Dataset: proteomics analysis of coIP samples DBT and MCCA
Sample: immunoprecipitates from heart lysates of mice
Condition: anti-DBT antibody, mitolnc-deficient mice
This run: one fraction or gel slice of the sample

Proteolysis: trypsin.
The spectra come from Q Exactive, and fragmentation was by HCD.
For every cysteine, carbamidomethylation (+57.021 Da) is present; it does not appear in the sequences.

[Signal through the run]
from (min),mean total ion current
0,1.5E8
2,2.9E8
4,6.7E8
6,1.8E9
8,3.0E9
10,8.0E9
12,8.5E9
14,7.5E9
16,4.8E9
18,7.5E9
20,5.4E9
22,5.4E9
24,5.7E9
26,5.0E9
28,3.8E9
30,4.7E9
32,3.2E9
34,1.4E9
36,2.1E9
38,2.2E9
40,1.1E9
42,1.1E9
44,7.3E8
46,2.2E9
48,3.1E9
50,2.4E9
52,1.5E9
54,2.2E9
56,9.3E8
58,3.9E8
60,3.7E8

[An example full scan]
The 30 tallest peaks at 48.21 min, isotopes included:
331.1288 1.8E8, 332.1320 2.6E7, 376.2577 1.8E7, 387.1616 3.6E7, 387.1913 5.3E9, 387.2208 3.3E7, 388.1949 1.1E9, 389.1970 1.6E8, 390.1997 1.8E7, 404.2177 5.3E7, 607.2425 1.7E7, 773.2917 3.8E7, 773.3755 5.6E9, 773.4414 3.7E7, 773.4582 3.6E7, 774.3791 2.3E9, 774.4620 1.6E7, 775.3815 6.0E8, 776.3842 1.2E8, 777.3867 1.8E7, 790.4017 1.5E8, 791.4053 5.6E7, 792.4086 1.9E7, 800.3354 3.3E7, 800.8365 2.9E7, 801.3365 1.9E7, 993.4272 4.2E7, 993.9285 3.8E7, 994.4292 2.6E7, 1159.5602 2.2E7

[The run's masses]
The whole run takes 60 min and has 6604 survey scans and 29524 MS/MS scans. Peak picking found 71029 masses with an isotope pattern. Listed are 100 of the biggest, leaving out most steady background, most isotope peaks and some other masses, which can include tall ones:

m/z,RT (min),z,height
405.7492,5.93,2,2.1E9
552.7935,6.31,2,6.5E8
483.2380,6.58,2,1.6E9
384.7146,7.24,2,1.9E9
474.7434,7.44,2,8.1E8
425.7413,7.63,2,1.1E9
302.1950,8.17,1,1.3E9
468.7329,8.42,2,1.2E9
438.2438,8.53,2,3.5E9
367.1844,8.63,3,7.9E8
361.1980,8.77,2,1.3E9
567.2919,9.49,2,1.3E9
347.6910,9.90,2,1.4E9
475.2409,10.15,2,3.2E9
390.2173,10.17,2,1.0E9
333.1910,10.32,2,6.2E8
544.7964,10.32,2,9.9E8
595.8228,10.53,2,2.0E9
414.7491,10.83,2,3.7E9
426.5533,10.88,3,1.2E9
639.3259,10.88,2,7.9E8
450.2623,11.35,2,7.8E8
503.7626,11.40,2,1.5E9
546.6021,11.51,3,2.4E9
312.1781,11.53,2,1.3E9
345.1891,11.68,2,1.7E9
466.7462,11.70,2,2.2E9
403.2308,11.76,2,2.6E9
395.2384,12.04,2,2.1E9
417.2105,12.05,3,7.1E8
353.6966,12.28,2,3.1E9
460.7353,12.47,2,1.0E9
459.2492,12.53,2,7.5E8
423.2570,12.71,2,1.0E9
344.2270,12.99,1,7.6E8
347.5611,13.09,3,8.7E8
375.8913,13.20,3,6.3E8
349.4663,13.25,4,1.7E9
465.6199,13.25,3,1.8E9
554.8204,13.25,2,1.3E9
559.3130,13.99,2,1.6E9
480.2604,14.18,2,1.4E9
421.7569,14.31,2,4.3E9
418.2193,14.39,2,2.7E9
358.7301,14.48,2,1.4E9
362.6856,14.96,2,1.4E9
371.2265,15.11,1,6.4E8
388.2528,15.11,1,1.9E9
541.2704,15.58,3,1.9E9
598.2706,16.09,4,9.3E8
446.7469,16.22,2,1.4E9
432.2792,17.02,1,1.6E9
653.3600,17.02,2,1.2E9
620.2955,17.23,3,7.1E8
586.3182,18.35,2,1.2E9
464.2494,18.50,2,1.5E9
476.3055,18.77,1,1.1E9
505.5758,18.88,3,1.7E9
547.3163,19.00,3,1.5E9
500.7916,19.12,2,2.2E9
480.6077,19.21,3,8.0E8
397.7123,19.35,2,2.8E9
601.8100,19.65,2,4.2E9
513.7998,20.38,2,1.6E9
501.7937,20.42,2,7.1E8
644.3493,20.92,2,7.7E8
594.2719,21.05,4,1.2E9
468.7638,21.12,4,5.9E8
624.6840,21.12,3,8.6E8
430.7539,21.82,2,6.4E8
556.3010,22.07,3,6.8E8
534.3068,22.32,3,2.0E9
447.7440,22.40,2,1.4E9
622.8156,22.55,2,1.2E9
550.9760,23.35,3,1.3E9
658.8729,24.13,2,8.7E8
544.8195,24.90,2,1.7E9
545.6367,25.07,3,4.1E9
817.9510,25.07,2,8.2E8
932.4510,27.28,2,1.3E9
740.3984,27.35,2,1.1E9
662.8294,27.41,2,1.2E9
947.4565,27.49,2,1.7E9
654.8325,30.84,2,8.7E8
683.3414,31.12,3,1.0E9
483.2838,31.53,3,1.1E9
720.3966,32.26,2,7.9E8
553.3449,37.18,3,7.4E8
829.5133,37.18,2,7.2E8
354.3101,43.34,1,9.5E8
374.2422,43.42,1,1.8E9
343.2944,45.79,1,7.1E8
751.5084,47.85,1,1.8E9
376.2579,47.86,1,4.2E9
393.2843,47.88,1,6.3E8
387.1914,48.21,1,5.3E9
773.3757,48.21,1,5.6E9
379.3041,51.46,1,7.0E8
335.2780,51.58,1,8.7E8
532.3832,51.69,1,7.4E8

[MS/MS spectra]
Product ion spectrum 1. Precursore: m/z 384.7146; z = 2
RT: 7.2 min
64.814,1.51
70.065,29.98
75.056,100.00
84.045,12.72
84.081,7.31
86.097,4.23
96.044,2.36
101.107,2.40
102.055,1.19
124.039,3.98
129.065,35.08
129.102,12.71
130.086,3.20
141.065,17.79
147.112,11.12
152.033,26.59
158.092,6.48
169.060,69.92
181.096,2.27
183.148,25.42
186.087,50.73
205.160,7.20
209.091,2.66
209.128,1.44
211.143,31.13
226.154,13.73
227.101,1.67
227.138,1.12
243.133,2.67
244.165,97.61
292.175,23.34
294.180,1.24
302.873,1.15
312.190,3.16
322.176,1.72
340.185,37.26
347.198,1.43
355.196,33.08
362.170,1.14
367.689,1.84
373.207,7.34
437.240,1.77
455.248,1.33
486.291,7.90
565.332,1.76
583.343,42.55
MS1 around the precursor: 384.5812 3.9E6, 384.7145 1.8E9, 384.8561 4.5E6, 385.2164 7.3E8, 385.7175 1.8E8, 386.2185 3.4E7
Likeliest peptide: GQPLEPK
Assignment confidence: confident, 99%
Explained peaks:
64.814,1.51 unassigned
70.065,29.98 imm P
75.056,100.00 unassigned
84.045,12.72 imm E-18
84.081,7.31 imm K-17
86.097,4.23 imm L/I
96.044,2.36 unassigned
101.107,2.40 imm K
102.055,1.19 imm E
124.039,3.98 unassigned
129.065,35.08 unassigned
129.102,12.71 y1-18
130.086,3.20 y1-17
141.065,17.79 unassigned
147.112,11.12 y1
152.033,26.59 unassigned
158.092,6.48 a2
169.060,69.92 b2-17
181.096,2.27 unassigned
183.148,25.42 internal PL-28
186.087,50.73 b2
205.160,7.20 unassigned
209.091,2.66 internal EP-18
209.128,1.44 unassigned
211.143,31.13 internal PL
226.154,13.73 y2-18
227.101,1.67 internal EP
227.138,1.12 y2-17
243.133,2.67 internal LE
244.165,97.61 y2
292.175,23.34 y5^2
294.180,1.24 unassigned
302.873,1.15 unassigned
312.190,3.16 unassigned
322.176,1.72 internal PLE-18
340.185,37.26 internal PLE
347.198,1.43 y6-18^2
355.196,33.08 y3-18
362.170,1.14 unassigned
367.689,1.84 unassigned
373.207,7.34 y3
437.240,1.77 internal PLEP
455.248,1.33 unassigned
486.291,7.90 y4
565.332,1.76 y5-18
583.343,42.55 y5

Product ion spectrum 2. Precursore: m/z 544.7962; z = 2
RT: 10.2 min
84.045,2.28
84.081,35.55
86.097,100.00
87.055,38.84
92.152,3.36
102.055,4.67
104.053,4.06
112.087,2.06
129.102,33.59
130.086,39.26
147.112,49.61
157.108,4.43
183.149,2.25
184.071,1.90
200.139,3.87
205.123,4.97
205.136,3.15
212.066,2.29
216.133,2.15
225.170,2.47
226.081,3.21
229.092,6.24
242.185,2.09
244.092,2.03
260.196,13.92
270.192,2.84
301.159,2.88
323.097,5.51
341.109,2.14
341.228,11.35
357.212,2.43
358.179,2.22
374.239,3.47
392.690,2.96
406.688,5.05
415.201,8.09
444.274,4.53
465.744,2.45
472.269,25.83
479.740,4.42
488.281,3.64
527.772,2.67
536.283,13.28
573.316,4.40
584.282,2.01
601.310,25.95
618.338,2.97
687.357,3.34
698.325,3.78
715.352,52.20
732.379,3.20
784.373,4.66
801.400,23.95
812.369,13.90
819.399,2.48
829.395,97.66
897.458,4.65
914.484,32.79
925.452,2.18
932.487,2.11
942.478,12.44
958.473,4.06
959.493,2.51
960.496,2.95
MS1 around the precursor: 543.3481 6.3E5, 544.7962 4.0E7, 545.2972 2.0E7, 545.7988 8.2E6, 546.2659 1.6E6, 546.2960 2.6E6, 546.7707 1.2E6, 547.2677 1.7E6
Likeliest peptide: RLAMENNIK
Assignment confidence: confident, 99%
Explained peaks:
84.045,2.28 imm E-18
84.081,35.55 imm K-17
86.097,100.00 imm L/I
87.055,38.84 imm N
92.152,3.36 unassigned
102.055,4.67 imm E
104.053,4.06 imm M
112.087,2.06 imm R-17
129.102,33.59 y1-18
130.086,39.26 y1-17
147.112,49.61 y1
157.108,4.43 unassigned
183.149,2.25 unassigned
184.071,1.90 unassigned
200.139,3.87 unassigned
205.123,4.97 unassigned
205.136,3.15 unassigned
212.066,2.29 unassigned
216.133,2.15 unassigned
225.170,2.47 unassigned
226.081,3.21 internal EN-18
229.092,6.24 internal NN
242.185,2.09 y2-18
244.092,2.03 internal EN
260.196,13.92 y2
270.192,2.84 b2
301.159,2.88 b5^2
323.097,5.51 unassigned
341.109,2.14 unassigned
341.228,11.35 b3
357.212,2.43 y3-17
358.179,2.22 b6^2
374.239,3.47 y3
392.690,2.96 unassigned
406.688,5.05 b7-17^2
415.201,8.09 b7^2
444.274,4.53 a4
465.744,2.45 unassigned
472.269,25.83 b4
479.740,4.42 unassigned
488.281,3.64 y4
527.772,2.67 unassigned
536.283,13.28 precursor-17^2
573.316,4.40 a5
584.282,2.01 b5-17
601.310,25.95 b5
618.338,2.97 unassigned
687.357,3.34 a6
698.325,3.78 b6-17
715.352,52.20 b6
732.379,3.20 unassigned
784.373,4.66 unassigned
801.400,23.95 a7
812.369,13.90 b7-17
819.399,2.48 y7
829.395,97.66 b7
897.458,4.65 unassigned
914.484,32.79 a8
925.452,2.18 b8-17
932.487,2.11 y8
942.478,12.44 b8
958.473,4.06 unassigned
959.493,2.51 unassigned
960.496,2.95 unassigned

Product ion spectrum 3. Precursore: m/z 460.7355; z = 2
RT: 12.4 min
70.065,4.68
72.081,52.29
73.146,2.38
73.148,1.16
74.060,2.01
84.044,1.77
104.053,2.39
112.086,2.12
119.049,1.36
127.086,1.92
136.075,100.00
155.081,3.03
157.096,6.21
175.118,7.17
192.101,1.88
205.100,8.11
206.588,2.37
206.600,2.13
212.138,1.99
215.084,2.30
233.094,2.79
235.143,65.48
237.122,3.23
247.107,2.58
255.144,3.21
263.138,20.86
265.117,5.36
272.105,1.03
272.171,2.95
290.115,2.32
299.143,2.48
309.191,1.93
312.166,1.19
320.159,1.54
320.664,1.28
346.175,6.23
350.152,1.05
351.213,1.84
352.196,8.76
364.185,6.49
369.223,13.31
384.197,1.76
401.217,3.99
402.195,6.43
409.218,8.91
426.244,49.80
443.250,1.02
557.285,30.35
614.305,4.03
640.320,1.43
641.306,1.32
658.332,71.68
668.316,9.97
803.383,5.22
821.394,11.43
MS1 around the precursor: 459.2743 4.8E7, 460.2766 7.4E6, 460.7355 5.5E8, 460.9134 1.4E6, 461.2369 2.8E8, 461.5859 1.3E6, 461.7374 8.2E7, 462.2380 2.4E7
Likeliest peptide: VYTMGPPR
Assignment confidence: confident, 99%
Explained peaks:
70.065,4.68 imm P
72.081,52.29 imm V
73.146,2.38 unassigned
73.148,1.16 unassigned
74.060,2.01 imm T
84.044,1.77 unassigned
104.053,2.39 imm M
112.086,2.12 imm R-17
119.049,1.36 unassigned
127.086,1.92 internal GP-28
136.075,100.00 imm Y
155.081,3.03 internal GP
157.096,6.21 unassigned
175.118,7.17 y1
192.101,1.88 unassigned
205.100,8.11 internal TM-28
206.588,2.37 unassigned
206.600,2.13 unassigned
212.138,1.99 unassigned
215.084,2.30 internal TM-18
233.094,2.79 internal TM
235.143,65.48 a2
237.122,3.23 internal YT-28
247.107,2.58 internal YT-18
255.144,3.21 y2-17
263.138,20.86 b2
265.117,5.36 internal YT
272.105,1.03 internal TMG-18
272.171,2.95 y2
290.115,2.32 internal TMG
299.143,2.48 unassigned
309.191,1.93 unassigned
312.166,1.19 unassigned
320.159,1.54 unassigned
320.664,1.28 y6-18^2
346.175,6.23 b3-18
350.152,1.05 unassigned
351.213,1.84 y3-18
352.196,8.76 y3-17
364.185,6.49 b3
369.223,13.31 y3
384.197,1.76 unassigned
401.217,3.99 unassigned
402.195,6.43 y7-18^2
409.218,8.91 y4-17
426.244,49.80 y4
443.250,1.02 unassigned
557.285,30.35 y5
614.305,4.03 unassigned
640.320,1.43 y6-18
641.306,1.32 y6-17
658.332,71.68 y6
668.316,9.97 unassigned
803.383,5.22 y7-18
821.394,11.43 y7

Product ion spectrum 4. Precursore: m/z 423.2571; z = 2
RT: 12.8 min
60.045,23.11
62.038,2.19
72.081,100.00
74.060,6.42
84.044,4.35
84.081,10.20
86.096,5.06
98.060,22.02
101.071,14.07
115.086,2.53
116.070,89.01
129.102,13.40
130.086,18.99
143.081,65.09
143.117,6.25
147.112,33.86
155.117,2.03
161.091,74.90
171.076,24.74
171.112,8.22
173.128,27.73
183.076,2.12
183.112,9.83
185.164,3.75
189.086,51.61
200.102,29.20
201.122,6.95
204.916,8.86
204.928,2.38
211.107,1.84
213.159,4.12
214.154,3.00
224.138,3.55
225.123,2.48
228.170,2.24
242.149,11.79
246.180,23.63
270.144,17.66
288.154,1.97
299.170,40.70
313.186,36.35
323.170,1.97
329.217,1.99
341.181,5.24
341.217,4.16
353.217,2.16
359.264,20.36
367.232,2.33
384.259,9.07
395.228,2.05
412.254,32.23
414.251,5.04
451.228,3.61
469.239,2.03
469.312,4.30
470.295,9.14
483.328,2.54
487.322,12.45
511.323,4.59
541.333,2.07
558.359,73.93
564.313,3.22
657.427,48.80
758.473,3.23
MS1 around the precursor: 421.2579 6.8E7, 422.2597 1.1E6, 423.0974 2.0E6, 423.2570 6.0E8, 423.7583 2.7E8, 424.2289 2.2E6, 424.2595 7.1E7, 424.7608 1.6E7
Likeliest peptide: STVAQLVK
Assignment confidence: confident, 99%
Explained peaks:
60.045,23.11 a1
62.038,2.19 unassigned
72.081,100.00 imm V
74.060,6.42 imm T
84.044,4.35 imm Q-17
84.081,10.20 imm K-17
86.096,5.06 imm L/I
98.060,22.02 unassigned
101.071,14.07 imm Q
115.086,2.53 unassigned
116.070,89.01 unassigned
129.102,13.40 y1-18
130.086,18.99 y1-17
143.081,65.09 unassigned
143.117,6.25 internal VA-28
147.112,33.86 y1
155.117,2.03 unassigned
161.091,74.90 a2
171.076,24.74 b2-18
171.112,8.22 internal VA
173.128,27.73 internal TV-28
183.076,2.12 unassigned
183.112,9.83 internal TV-18
185.164,3.75 internal LV-28
189.086,51.61 b2
200.102,29.20 internal AQ
201.122,6.95 internal TV
204.916,8.86 unassigned
204.928,2.38 unassigned
211.107,1.84 unassigned
213.159,4.12 internal LV
214.154,3.00 internal QL-28
224.138,3.55 unassigned
225.123,2.48 unassigned
228.170,2.24 y2-18
242.149,11.79 internal QL
246.180,23.63 y2
270.144,17.66 b3-18
288.154,1.97 b3
299.170,40.70 internal VAQ
313.186,36.35 internal AQL
323.170,1.97 unassigned
329.217,1.99 y6^2
341.181,5.24 b4-18
341.217,4.16 internal QLV
353.217,2.16 unassigned
359.264,20.36 y3
367.232,2.33 unassigned
384.259,9.07 unassigned
395.228,2.05 unassigned
412.254,32.23 internal VAQL
414.251,5.04 precursor-18^2
451.228,3.61 unassigned
469.239,2.03 b5-18
469.312,4.30 y4-18
470.295,9.14 y4-17
483.328,2.54 unassigned
487.322,12.45 y4
511.323,4.59 unassigned
541.333,2.07 y5-17
558.359,73.93 y5
564.313,3.22 unassigned
657.427,48.80 y6
758.473,3.23 y7

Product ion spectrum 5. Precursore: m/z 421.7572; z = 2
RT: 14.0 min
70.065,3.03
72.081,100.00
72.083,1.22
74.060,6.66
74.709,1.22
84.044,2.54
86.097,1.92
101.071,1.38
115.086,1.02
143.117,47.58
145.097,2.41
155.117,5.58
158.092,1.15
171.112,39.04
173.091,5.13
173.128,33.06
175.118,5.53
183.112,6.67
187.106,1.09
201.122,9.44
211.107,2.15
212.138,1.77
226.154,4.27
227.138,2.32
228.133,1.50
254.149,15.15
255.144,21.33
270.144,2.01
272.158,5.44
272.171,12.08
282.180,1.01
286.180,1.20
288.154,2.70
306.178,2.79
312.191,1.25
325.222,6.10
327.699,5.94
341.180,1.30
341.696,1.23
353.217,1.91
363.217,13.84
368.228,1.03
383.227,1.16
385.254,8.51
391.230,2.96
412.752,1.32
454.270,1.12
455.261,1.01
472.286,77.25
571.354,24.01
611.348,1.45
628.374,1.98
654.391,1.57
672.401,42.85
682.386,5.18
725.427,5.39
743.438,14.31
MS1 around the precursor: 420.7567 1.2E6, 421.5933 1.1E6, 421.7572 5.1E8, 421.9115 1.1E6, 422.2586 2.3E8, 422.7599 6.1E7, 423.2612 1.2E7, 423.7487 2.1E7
Likeliest peptide: VATVSLPR
Assignment confidence: confident, 99%
Explained peaks:
70.065,3.03 imm P
72.081,100.00 imm V
72.083,1.22 unassigned
74.060,6.66 imm T
74.709,1.22 unassigned
84.044,2.54 unassigned
86.097,1.92 imm L/I
101.071,1.38 unassigned
115.086,1.02 unassigned
143.117,47.58 a2
145.097,2.41 internal AT-28
155.117,5.58 unassigned
158.092,1.15 y1-17
171.112,39.04 b2
173.091,5.13 internal AT
173.128,33.06 internal TV-28
175.118,5.53 y1
183.112,6.67 internal TV-18
187.106,1.09 internal VS
201.122,9.44 internal TV
211.107,2.15 unassigned
212.138,1.77 unassigned
226.154,4.27 unassigned
227.138,2.32 unassigned
228.133,1.50 y4-17^2
254.149,15.15 b3-18
255.144,21.33 y2-17
270.144,2.01 internal TVS-18
272.158,5.44 b3
272.171,12.08 y2
282.180,1.01 unassigned
286.180,1.20 y5^2
288.154,2.70 internal TVS
306.178,2.79 unassigned
312.191,1.25 unassigned
325.222,6.10 unassigned
327.699,5.94 y6-18^2
341.180,1.30 unassigned
341.696,1.23 unassigned
353.217,1.91 b4-18
363.217,13.84 y7-18^2
368.228,1.03 y3-17
383.227,1.16 unassigned
385.254,8.51 y3
391.230,2.96 unassigned
412.752,1.32 precursor-18^2
454.270,1.12 unassigned
455.261,1.01 y4-17
472.286,77.25 y4
571.354,24.01 unassigned
611.348,1.45 unassigned
628.374,1.98 unassigned
654.391,1.57 y6-18
672.401,42.85 y6
682.386,5.18 unassigned
725.427,5.39 y7-18
743.438,14.31 y7

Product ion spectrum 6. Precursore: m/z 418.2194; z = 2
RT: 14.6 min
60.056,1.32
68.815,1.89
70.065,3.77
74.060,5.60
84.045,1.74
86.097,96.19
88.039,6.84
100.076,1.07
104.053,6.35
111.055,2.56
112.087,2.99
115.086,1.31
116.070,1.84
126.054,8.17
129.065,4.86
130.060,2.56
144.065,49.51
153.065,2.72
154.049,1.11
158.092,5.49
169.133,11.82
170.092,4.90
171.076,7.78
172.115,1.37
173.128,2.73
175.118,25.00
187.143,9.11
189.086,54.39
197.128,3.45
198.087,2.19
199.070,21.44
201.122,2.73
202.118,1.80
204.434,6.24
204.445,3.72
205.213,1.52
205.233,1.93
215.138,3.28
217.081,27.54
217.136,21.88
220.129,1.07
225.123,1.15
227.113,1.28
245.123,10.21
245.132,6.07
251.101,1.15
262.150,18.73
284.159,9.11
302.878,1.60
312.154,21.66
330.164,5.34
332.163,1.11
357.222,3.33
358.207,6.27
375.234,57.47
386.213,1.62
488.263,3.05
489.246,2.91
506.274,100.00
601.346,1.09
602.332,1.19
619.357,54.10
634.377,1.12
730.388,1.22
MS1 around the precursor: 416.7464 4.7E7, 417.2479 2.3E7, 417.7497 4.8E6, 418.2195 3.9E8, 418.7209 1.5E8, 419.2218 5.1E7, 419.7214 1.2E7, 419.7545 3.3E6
Likeliest peptide: DTLMISR
Assignment confidence: confident, 98%
Explained peaks:
60.056,1.32 unassigned
68.815,1.89 unassigned
70.065,3.77 unassigned
74.060,5.60 imm T
84.045,1.74 unassigned
86.097,96.19 imm L/I
88.039,6.84 a1
100.076,1.07 unassigned
104.053,6.35 imm M
111.055,2.56 unassigned
112.087,2.99 imm R-17
115.086,1.31 unassigned
116.070,1.84 unassigned
126.054,8.17 unassigned
129.065,4.86 unassigned
130.060,2.56 unassigned
144.065,49.51 unassigned
153.065,2.72 unassigned
154.049,1.11 unassigned
158.092,5.49 y1-17
169.133,11.82 unassigned
170.092,4.90 unassigned
171.076,7.78 unassigned
172.115,1.37 unassigned
173.128,2.73 internal IS-28
175.118,25.00 y1
187.143,9.11 internal TL-28
189.086,54.39 a2
197.128,3.45 internal TL-18
198.087,2.19 unassigned
199.070,21.44 b2-18
201.122,2.73 internal IS
202.118,1.80 unassigned
204.434,6.24 unassigned
204.445,3.72 unassigned
205.213,1.52 unassigned
205.233,1.93 unassigned
215.138,3.28 internal TL
217.081,27.54 b2
217.136,21.88 internal LM-28
220.129,1.07 unassigned
225.123,1.15 unassigned
227.113,1.28 unassigned
245.123,10.21 y2-17
245.132,6.07 internal LM
251.101,1.15 unassigned
262.150,18.73 y2
284.159,9.11 unassigned
302.878,1.60 unassigned
312.154,21.66 b3-18
330.164,5.34 b3
332.163,1.11 internal MIS
357.222,3.33 y3-18
358.207,6.27 y3-17
375.234,57.47 y3
386.213,1.62 unassigned
488.263,3.05 y4-18
489.246,2.91 y4-17
506.274,100.00 y4
601.346,1.09 y5-18
602.332,1.19 y5-17
619.357,54.10 y5
634.377,1.12 unassigned
730.388,1.22 unassigned

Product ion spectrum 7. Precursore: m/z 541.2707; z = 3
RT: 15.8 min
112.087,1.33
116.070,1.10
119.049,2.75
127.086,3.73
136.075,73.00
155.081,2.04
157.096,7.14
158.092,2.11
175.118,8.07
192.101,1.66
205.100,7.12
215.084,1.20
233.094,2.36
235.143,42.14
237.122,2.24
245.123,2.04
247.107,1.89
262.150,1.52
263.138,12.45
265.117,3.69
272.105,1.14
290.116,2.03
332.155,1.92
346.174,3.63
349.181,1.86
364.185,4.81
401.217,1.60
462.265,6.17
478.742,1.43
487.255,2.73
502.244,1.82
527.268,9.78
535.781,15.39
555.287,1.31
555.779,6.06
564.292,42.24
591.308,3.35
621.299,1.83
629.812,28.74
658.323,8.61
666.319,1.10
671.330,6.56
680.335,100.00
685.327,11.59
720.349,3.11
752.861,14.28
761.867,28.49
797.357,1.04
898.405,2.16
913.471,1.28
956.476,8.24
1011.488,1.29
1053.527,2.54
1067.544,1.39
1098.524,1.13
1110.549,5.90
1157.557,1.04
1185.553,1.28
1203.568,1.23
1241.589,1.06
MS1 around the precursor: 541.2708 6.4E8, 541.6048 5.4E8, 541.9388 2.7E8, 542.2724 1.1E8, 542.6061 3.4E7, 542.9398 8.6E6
Against scan 3, this peptide measures about 701.33 Da heavier. Recurring here: that scan's b2, b3 and y1.
Likeliest peptide: VYTMGPPREELSSR
Assignment confidence: confident, 99%
Explained peaks:
112.087,1.33 imm R-17
116.070,1.10 unassigned
119.049,2.75 unassigned
127.086,3.73 internal GP-28
136.075,73.00 imm Y
155.081,2.04 internal GP
157.096,7.14 unassigned
158.092,2.11 y1-17
175.118,8.07 y1
192.101,1.66 unassigned
205.100,7.12 internal TM-28
215.084,1.20 internal TM-18
233.094,2.36 internal TM
235.143,42.14 a2
237.122,2.24 internal YT-28
245.123,2.04 y2-17
247.107,1.89 internal YT-18
262.150,1.52 y2
263.138,12.45 b2
265.117,3.69 internal YT
272.105,1.14 internal TMG-18
290.116,2.03 internal TMG
332.155,1.92 y3-17
346.174,3.63 b3-18
349.181,1.86 y3
364.185,4.81 b3
401.217,1.60 unassigned
462.265,6.17 y4
478.742,1.43 y8-17^2
487.255,2.73 y8^2
502.244,1.82 unassigned
527.268,9.78 y9-17^2
535.781,15.39 y9^2
555.287,1.31 y10-18^2
555.779,6.06 y10-17^2
564.292,42.24 y10^2
591.308,3.35 y5
621.299,1.83 y11-17^2
629.812,28.74 y11^2
658.323,8.61 unassigned
666.319,1.10 unassigned
671.330,6.56 y12-18^2
680.335,100.00 y12^2
685.327,11.59 unassigned
720.349,3.11 y6
752.861,14.28 y13-18^2
761.867,28.49 y13^2
797.357,1.04 unassigned
898.405,2.16 unassigned
913.471,1.28 unassigned
956.476,8.24 y8-17
1011.488,1.29 unassigned
1053.527,2.54 y9-17
1067.544,1.39 unassigned
1098.524,1.13 unassigned
1110.549,5.90 y10-17
1157.557,1.04 unassigned
1185.553,1.28 unassigned
1203.568,1.23 unassigned
1241.589,1.06 y11-17

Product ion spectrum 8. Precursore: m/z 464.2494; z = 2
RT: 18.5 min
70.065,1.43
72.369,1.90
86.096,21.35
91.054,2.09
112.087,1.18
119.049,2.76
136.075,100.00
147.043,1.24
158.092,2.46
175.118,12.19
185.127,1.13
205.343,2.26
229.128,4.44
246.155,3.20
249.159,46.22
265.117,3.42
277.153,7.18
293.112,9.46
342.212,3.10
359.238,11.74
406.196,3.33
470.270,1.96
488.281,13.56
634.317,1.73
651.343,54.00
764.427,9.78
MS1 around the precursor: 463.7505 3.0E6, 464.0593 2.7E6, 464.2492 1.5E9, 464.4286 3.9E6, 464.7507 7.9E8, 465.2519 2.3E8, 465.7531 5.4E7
Likeliest peptide: YLYEIAR
Assignment confidence: confident, 99%
Explained peaks:
70.065,1.43 unassigned
72.369,1.90 unassigned
86.096,21.35 imm L/I
91.054,2.09 unassigned
112.087,1.18 imm R-17
119.049,2.76 unassigned
136.075,100.00 imm Y
147.043,1.24 unassigned
158.092,2.46 y1-17
175.118,12.19 y1
185.127,1.13 internal IA
205.343,2.26 unassigned
229.128,4.44 y2-17
246.155,3.20 y2
249.159,46.22 a2
265.117,3.42 internal YE-28
277.153,7.18 b2
293.112,9.46 internal YE
342.212,3.10 y3-17
359.238,11.74 y3
406.196,3.33 internal LYE
470.270,1.96 y4-18
488.281,13.56 y4
634.317,1.73 y5-17
651.343,54.00 y5
764.427,9.78 y6

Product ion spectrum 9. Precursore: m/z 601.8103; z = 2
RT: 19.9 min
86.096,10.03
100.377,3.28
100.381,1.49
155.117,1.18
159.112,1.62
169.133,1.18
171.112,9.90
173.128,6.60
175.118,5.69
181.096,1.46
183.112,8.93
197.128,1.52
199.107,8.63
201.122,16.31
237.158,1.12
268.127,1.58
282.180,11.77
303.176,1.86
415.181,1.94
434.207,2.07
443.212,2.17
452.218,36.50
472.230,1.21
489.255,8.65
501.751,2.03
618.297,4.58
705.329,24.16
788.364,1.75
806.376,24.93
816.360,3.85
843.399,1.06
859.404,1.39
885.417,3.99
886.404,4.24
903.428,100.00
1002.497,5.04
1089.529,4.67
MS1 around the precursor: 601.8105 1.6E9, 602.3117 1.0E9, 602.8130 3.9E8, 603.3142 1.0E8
Likeliest peptide: LSVPTSEWQR
Assignment confidence: confident, 99%
Explained peaks:
86.096,10.03 imm L/I
100.377,3.28 unassigned
100.381,1.49 unassigned
155.117,1.18 unassigned
159.112,1.62 unassigned
169.133,1.18 internal VP-28
171.112,9.90 internal PT-28
173.128,6.60 a2
175.118,5.69 y1
181.096,1.46 internal PT-18
183.112,8.93 b2-18
197.128,1.52 internal VP
199.107,8.63 internal PT
201.122,16.31 b2
237.158,1.12 unassigned
268.127,1.58 unassigned
282.180,11.77 b3-18
303.176,1.86 y2
415.181,1.94 internal PTSE
434.207,2.07 unassigned
443.212,2.17 y7-18^2
452.218,36.50 y7^2
472.230,1.21 y3-17
489.255,8.65 y3
501.751,2.03 y8^2
618.297,4.58 y4
705.329,24.16 y5
788.364,1.75 y6-18
806.376,24.93 y6
816.360,3.85 unassigned
843.399,1.06 unassigned
859.404,1.39 unassigned
885.417,3.99 y7-18
886.404,4.24 y7-17
903.428,100.00 y7
1002.497,5.04 y8
1089.529,4.67 y9

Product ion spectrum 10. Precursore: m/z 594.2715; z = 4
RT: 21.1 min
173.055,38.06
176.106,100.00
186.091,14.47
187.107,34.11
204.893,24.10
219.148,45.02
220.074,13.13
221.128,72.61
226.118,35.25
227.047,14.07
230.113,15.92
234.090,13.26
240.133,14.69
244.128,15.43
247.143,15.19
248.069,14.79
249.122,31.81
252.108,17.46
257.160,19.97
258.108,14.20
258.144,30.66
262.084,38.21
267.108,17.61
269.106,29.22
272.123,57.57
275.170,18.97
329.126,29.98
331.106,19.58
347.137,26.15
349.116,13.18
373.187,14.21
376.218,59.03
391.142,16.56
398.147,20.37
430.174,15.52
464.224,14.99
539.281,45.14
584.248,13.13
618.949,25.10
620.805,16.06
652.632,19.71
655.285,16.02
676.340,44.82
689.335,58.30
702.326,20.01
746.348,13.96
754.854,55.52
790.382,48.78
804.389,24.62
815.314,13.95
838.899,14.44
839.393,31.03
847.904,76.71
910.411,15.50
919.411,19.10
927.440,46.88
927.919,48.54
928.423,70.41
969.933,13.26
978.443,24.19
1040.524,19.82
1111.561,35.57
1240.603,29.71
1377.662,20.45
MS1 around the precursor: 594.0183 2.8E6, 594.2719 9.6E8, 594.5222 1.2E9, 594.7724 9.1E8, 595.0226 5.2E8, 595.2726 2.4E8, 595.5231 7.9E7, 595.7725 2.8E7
Likeliest peptide: GDVFTCSVMHEALHNHYTQK
Assignment confidence: confident, 99%
Explained peaks:
173.055,38.06 b2
176.106,100.00 unassigned
186.091,14.47 unassigned
187.107,34.11 internal SV
204.893,24.10 unassigned
219.148,45.02 internal VF-28
220.074,13.13 internal CS-28
221.128,72.61 internal FT-28
226.118,35.25 y5^3
227.047,14.07 unassigned
230.113,15.92 internal TQ
234.090,13.26 internal TC-28
240.133,14.69 unassigned
244.128,15.43 a3
247.143,15.19 internal VF
248.069,14.79 internal CS
249.122,31.81 internal FT
252.108,17.46 internal HN
257.160,19.97 y2-18
258.108,14.20 unassigned
258.144,30.66 y2-17
262.084,38.21 internal TC
267.108,17.61 internal HE
269.106,29.22 internal MH
272.123,57.57 b3
275.170,18.97 y2
329.126,29.98 internal CSV-18
331.106,19.58 internal TCS-18
347.137,26.15 internal CSV
349.116,13.18 internal TCS
373.187,14.21 unassigned
376.218,59.03 y3
391.142,16.56 unassigned
398.147,20.37 internal MHE
430.174,15.52 unassigned
464.224,14.99 y7^2
539.281,45.14 y4
584.248,13.13 unassigned
618.949,25.10 y15^3
620.805,16.06 y10^2
652.632,19.71 y16^3
655.285,16.02 unassigned
676.340,44.82 y5
689.335,58.30 y11^2
702.326,20.01 unassigned
746.348,13.96 y12-17^2
754.854,55.52 y12^2
790.382,48.78 y6
804.389,24.62 y13^2
815.314,13.95 unassigned
838.899,14.44 y14-18^2
839.393,31.03 y14-17^2
847.904,76.71 y14^2
910.411,15.50 y7-17
919.411,19.10 y15-17^2
927.440,46.88 y7
927.919,48.54 y15^2
928.423,70.41 y15^2+i
969.933,13.26 y16-17^2
978.443,24.19 y16^2
1040.524,19.82 y8
1111.561,35.57 y9
1240.603,29.71 y10
1377.662,20.45 y11

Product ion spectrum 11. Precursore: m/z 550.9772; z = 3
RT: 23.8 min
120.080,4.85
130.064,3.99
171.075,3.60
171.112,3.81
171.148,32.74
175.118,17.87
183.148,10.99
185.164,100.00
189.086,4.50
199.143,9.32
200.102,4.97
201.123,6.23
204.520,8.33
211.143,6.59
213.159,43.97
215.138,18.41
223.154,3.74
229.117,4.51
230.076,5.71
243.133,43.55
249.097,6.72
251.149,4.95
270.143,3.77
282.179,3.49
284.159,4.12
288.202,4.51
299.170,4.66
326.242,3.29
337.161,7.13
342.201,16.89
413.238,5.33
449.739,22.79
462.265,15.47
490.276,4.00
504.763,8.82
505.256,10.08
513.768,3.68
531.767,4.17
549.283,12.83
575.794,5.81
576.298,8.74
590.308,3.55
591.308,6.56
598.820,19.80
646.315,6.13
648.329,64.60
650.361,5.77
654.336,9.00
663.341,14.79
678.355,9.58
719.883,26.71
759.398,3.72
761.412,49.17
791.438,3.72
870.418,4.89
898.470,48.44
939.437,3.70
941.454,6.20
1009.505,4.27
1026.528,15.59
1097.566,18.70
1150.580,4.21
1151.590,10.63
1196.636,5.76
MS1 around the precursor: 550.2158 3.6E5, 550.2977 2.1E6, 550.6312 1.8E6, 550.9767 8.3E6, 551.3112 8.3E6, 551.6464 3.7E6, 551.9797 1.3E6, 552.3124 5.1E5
Likeliest peptide: LVLEVAQHLGESTVR
Assignment confidence: confident, 99%
Explained peaks:
120.080,4.85 unassigned
130.064,3.99 unassigned
171.075,3.60 internal ST-18
171.112,3.81 internal VA
171.148,32.74 unassigned
175.118,17.87 y1
183.148,10.99 unassigned
185.164,100.00 a2
189.086,4.50 internal ST
199.143,9.32 unassigned
200.102,4.97 internal AQ
201.123,6.23 internal TV
204.520,8.33 unassigned
211.143,6.59 unassigned
213.159,43.97 b2
215.138,18.41 internal LE-28
223.154,3.74 internal HL-28
229.117,4.51 internal EV
230.076,5.71 unassigned
243.133,43.55 internal LE
249.097,6.72 unassigned
251.149,4.95 internal HL
270.143,3.77 unassigned
282.179,3.49 unassigned
284.159,4.12 unassigned
288.202,4.51 unassigned
299.170,4.66 internal VAQ
326.242,3.29 b3
337.161,7.13 internal AQH
342.201,16.89 internal VLE
413.238,5.33 internal LEVA
449.739,22.79 y8^2
462.265,15.47 y4
490.276,4.00 unassigned
504.763,8.82 y9-18^2
505.256,10.08 y9-17^2
513.768,3.68 y9^2
531.767,4.17 unassigned
549.283,12.83 y10^2
575.794,5.81 unassigned
576.298,8.74 unassigned
590.308,3.55 y11-17^2
591.308,6.56 y5
598.820,19.80 y11^2
646.315,6.13 unassigned
648.329,64.60 y6
650.361,5.77 unassigned
654.336,9.00 y12-18^2
663.341,14.79 y12^2
678.355,9.58 unassigned
719.883,26.71 y13^2
759.398,3.72 unassigned
761.412,49.17 y7
791.438,3.72 unassigned
870.418,4.89 unassigned
898.470,48.44 y8
939.437,3.70 unassigned
941.454,6.20 unassigned
1009.505,4.27 y9-17
1026.528,15.59 y9
1097.566,18.70 y10
1150.580,4.21 unassigned
1151.590,10.63 unassigned
1196.636,5.76 y11

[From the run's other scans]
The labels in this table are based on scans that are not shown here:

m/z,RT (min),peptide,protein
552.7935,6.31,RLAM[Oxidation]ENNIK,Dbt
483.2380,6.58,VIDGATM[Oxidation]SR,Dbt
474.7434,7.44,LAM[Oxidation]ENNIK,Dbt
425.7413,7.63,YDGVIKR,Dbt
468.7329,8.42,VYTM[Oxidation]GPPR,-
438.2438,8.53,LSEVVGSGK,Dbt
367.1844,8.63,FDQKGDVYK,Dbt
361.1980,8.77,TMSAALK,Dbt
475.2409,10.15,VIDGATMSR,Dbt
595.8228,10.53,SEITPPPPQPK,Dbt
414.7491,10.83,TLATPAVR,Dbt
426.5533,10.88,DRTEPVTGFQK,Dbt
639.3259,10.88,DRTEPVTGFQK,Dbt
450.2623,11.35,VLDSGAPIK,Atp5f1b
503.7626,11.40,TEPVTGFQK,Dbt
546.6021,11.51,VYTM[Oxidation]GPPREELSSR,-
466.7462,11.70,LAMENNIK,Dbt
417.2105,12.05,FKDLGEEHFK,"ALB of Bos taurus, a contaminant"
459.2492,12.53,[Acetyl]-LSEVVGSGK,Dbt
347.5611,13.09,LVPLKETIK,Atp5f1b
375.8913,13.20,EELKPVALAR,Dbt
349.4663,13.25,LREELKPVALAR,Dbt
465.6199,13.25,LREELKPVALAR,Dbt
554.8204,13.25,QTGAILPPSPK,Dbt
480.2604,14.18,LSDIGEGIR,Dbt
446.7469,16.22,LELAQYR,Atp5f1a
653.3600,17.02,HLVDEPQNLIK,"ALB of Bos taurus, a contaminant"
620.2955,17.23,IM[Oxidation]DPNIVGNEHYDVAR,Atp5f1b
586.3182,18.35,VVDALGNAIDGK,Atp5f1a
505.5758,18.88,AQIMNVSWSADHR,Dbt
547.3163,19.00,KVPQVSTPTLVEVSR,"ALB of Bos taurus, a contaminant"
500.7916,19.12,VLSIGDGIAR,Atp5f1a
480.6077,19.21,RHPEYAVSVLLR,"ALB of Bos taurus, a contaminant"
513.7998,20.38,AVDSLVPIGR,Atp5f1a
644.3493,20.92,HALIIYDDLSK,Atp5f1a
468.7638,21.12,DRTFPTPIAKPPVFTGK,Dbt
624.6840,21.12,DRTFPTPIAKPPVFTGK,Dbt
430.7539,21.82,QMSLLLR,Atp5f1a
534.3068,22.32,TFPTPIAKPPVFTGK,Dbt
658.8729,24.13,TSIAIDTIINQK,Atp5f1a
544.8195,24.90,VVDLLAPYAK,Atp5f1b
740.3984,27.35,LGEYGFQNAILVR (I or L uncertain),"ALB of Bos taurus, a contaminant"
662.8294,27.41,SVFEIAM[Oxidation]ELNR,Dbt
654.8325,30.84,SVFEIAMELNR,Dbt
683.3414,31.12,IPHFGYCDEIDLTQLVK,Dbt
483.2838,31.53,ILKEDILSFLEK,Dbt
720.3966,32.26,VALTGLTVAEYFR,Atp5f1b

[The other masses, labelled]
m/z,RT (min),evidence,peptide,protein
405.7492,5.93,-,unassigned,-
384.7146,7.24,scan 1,GQPLEPK,-
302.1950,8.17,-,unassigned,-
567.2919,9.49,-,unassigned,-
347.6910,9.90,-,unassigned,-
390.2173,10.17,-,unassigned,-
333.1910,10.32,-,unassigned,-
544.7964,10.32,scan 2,RLAMENNIK,Dbt
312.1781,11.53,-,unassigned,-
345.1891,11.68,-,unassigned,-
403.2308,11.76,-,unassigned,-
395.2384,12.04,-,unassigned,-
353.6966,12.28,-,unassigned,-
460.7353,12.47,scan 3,VYTMGPPR,-
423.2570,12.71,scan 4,STVAQLVK,Atp5f1a
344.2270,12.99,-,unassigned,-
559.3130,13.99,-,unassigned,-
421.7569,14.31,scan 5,VATVSLPR,"Trypsin (P00761) of Sus scrofa, a contaminant"
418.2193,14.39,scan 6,DTLMISR,-
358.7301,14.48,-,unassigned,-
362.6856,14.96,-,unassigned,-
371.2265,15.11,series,"probably a PEG-type polymer or detergent, in a series with steps of C2H4O",-
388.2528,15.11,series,"probably a PEG-type polymer or detergent, in a series with steps of C2H4O",-
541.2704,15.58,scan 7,VYTMGPPREELSSR,-
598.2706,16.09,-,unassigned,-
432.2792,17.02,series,"probably a PEG-type polymer or detergent, in a series with steps of C2H4O",-
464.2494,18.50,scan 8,YLYEIAR,"ALB of Bos taurus, a contaminant"
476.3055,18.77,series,"probably a PEG-type polymer or detergent, in a series with steps of C2H4O",-
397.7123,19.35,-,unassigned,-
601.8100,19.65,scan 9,LSVPTSEWQR,-
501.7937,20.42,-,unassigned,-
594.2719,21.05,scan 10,GDVFTCSVMHEALHNHYTQK,-
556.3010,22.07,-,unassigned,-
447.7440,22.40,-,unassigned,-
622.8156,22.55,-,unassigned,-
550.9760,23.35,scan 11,LVLEVAQHLGESTVR,Atp5f1b
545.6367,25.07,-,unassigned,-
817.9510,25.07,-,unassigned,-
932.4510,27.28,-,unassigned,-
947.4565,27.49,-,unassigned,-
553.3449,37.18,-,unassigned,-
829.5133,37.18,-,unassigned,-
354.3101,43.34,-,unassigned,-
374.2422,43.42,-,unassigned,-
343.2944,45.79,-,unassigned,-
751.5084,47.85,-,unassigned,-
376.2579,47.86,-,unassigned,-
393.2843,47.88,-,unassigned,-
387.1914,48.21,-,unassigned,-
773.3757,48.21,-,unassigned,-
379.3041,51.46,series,"probably a PEG-type polymer or detergent, in a series with steps of C2H4O",-
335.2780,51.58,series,"probably a PEG-type polymer or detergent, in a series with steps of C2H4O",-
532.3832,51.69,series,"probably a PEG-type polymer or detergent, in a series with steps of C2H4O",-

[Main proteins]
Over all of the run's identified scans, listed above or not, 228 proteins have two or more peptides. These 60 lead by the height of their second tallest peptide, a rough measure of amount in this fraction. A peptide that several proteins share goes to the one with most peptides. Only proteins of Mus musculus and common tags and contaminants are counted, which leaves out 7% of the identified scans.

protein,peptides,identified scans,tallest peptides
"Lipoamide acyltransferase component of branched-chain alpha-keto acid dehydrogenase complex, mitochondrial (Dbt, P53395)",43,806,3.7E9 3.5E9 3.2E9
"ATP synthase F(1) complex subunit alpha, mitochondrial (Atp5f1a, Q03265)",52,544,2.2E9 1.6E9 1.6E9
"Albumin (ALB, P02769, Bos taurus), a common contaminant",64,466,1.5E9 1.5E9 1.4E9
"ATP synthase F(1) complex catalytic subunit beta, mitochondrial (Atp5f1b, P56480)",34,423,1.7E9 1.3E9 1.3E9
"Keratin, type I cytoskeletal 10 (KRT10, P13645, Homo sapiens), a common contaminant",31,83,2.7E8 2.2E8 2.0E8
"Trifunctional enzyme subunit beta, mitochondrial (Hadhb, Q99JY0)",28,65,2.0E8 1.9E8 1.8E8
"ADP/ATP translocase 1 (Slc25a4, P48962)",23,47,2.0E8 1.9E8 1.3E8
"Keratin, type II cytoskeletal 1 (KRT1, P04264, Homo sapiens), a common contaminant",36,101,1.7E8 1.6E8 1.5E8
"Elongation factor 1-alpha 2 (Eef1a2, P62631)",17,32,1.5E8 1.4E8 1.4E8
"Sarcalumenin (Srl, Q7TQ48)",22,49,1.4E8 1.3E8 8.9E7
"Immunoglobulin heavy constant gamma 2B (Ighg2b, P01867)",10,34,2.5E8 1.1E8 6.0E7
"Very long-chain specific acyl-CoA dehydrogenase, mitochondrial (Acadvl, P50544)",35,77,1.3E8 1.0E8 9.6E7
"Keratin, type II cytoskeletal 2 epidermal (KRT2, P35908, Homo sapiens), a common contaminant",34,54,1.3E8 1.0E8 7.1E7
"Heterogeneous nuclear ribonucleoprotein L (Hnrnpl, Q8R081)",20,49,1.3E8 9.1E7 8.1E7
"Trypsin (P00761, Sus scrofa), a common contaminant",5,41,4.3E9 8.6E7 1.4E7
Ig gamma-3 chain C region (P03987),7,13,9.4E7 7.8E7 5.5E7
"Heterogeneous nuclear ribonucleoprotein K (Hnrnpk, P61979)",16,38,1.2E8 7.7E7 5.2E7
Ig-like domain-containing protein (Q9D8L4),10,34,2.4E8 7.3E7 5.3E7
"Tubulin alpha-4A chain (Tuba4a, P68368)",15,33,9.5E7 7.3E7 4.4E7
"TFG protein (Tfg, Q9Z1A1)",7,17,1.5E8 7.2E7 3.4E7
"Desmin (Des, P31001)",27,40,8.7E7 6.2E7 5.7E7
"Keratin, type I cytoskeletal 9 (KRT9, P35527, Homo sapiens), a common contaminant",25,46,7.5E7 6.1E7 5.6E7
"Tubulin beta-4B chain (Tubb4b, P68372)",20,64,6.3E7 5.9E7 3.7E7
"Igh protein (Igh, I6L985)",12,21,7.9E7 4.9E7 2.4E7
"Fumarate hydratase, mitochondrial (Fh, P97807)",15,25,5.0E7 4.2E7 2.4E7
"EH domain-containing protein 2 (Ehd2, Q8BH64)",26,36,1.7E8 4.0E7 3.4E7
"Heterogeneous nuclear ribonucleoprotein H (Hnrnph1, O35737)",16,29,8.8E7 3.8E7 3.5E7
"Dihydrolipoyl dehydrogenase, mitochondrial (Dld, O08749)",14,27,4.0E7 3.8E7 2.8E7
"Heterogeneous nuclear ribonucleoprotein Q (Syncrip, Q7TMK9)",15,22,4.5E7 3.7E7 2.3E7
"Isocitrate dehydrogenase [NADP], mitochondrial (Idh2, P54071)",19,28,4.6E7 3.1E7 2.3E7
"60 kDa heat shock protein, mitochondrial (Hspd1, P63038)",22,29,4.5E7 2.7E7 2.6E7
"Hydroxysteroid dehydrogenase-like protein 2 (Hsdl2, Q2TPA8)",16,24,3.4E7 2.5E7 1.2E7
"RNA-binding protein FUS (Fus, P56959)",10,17,4.7E7 2.1E7 1.5E7
"KH domain-containing, RNA-binding, signal transduction-associated protein 1 (Khdrbs1, Q60749)",5,6,2.9E7 2.1E7 6.4E6
"Atypical kinase COQ8A, mitochondrial (Coq8a, Q60936)",13,17,3.6E7 2.0E7 1.5E7
"Succinate dehydrogenase [ubiquinone] flavoprotein subunit, mitochondrial (Sdha, Q8K2B3)",16,23,3.2E7 1.9E7 1.4E7
"Albumin (Alb, P07724)",19,22,3.4E7 1.9E7 1.3E7
"Keratin, type II cytoskeletal 5 (KRT5, P13647, Homo sapiens), a common contaminant",17,19,7.1E7 1.9E7 1.8E7
"ATP synthase F(1) complex subunit gamma, mitochondrial (Atp5f1c, Q91VR2)",10,17,3.0E7 1.9E7 1.6E7
"Actin, aortic smooth muscle (Acta2, P62737) (or a close relative)",11,20,3.7E7 1.7E7 1.7E7
"Polypyrimidine tract-binding protein 1 (Ptbp1, P17225)",8,10,3.7E7 1.7E7 1.4E7
"Calsequestrin-2 (Casq2, O09161)",5,7,2.5E7 1.7E7 1.4E7
"3-ketoacyl-CoA thiolase, mitochondrial (Acaa2, Q8BWT1)",15,21,2.4E7 1.6E7 1.2E7
"Glyceraldehyde-3-phosphate dehydrogenase (Gapdh, P16858)",10,20,2.7E7 1.6E7 1.4E7
"Nicotinamide phosphoribosyltransferase (Nampt, Q99KQ4)",13,14,2.0E7 1.5E7 1.3E7
"Aldehyde dehydrogenase, mitochondrial (Aldh2, P47738)",9,11,1.9E7 1.5E7 1.3E7
"Vimentin (Vim, P20152)",21,26,1.5E7 1.4E7 1.4E7
"Annexin A7 (Anxa7, Q07076)",13,17,1.5E7 1.4E7 1.3E7
"EH domain-containing protein 4 (Ehd4, Q9EQP2)",15,19,1.8E7 1.3E7 1.0E7
"Solute carrier family 25 member 3 (Slc25a3, Q8VEM8)",8,9,1.7E7 1.3E7 1.2E7
"Cytochrome b-c1 complex subunit 1, mitochondrial (Uqcrc1, Q9CZ13)",8,9,2.2E7 1.3E7 6.3E6
Anti-lox-1 15C4 heavy chain (A0A097PUG1),8,9,6.4E7 1.3E7 4.2E6
"Alpha globin 1 (Hba-a1, Q91VB8)",5,5,2.0E7 1.3E7 1.3E7
"Stress-70 protein, mitochondrial (Hspa9, P38647)",17,19,2.7E7 1.2E7 1.1E7
"Keratin, type I cytoskeletal 14 (KRT14, P02533, Homo sapiens), a common contaminant",14,16,1.5E7 1.2E7 8.5E6
"Medium-chain specific acyl-CoA dehydrogenase, mitochondrial (Acadm, P45952)",13,16,1.6E7 1.2E7 1.1E7
"Fibromodulin (Fmod, P50608)",7,9,1.3E7 1.2E7 5.9E6
"Alpha-1-antiproteinase (SERPINA1, P34955, Bos taurus), a common contaminant",7,9,2.3E7 1.2E7 6.4E6
"Heterogeneous nuclear ribonucleoprotein Q (Hnrnpr, Q8VHM5)",7,7,2.4E7 1.1E7 9.2E6
"Lipoprotein lipase (Lpl, P11152)",6,6,1.1E7 1.1E7 8.0E6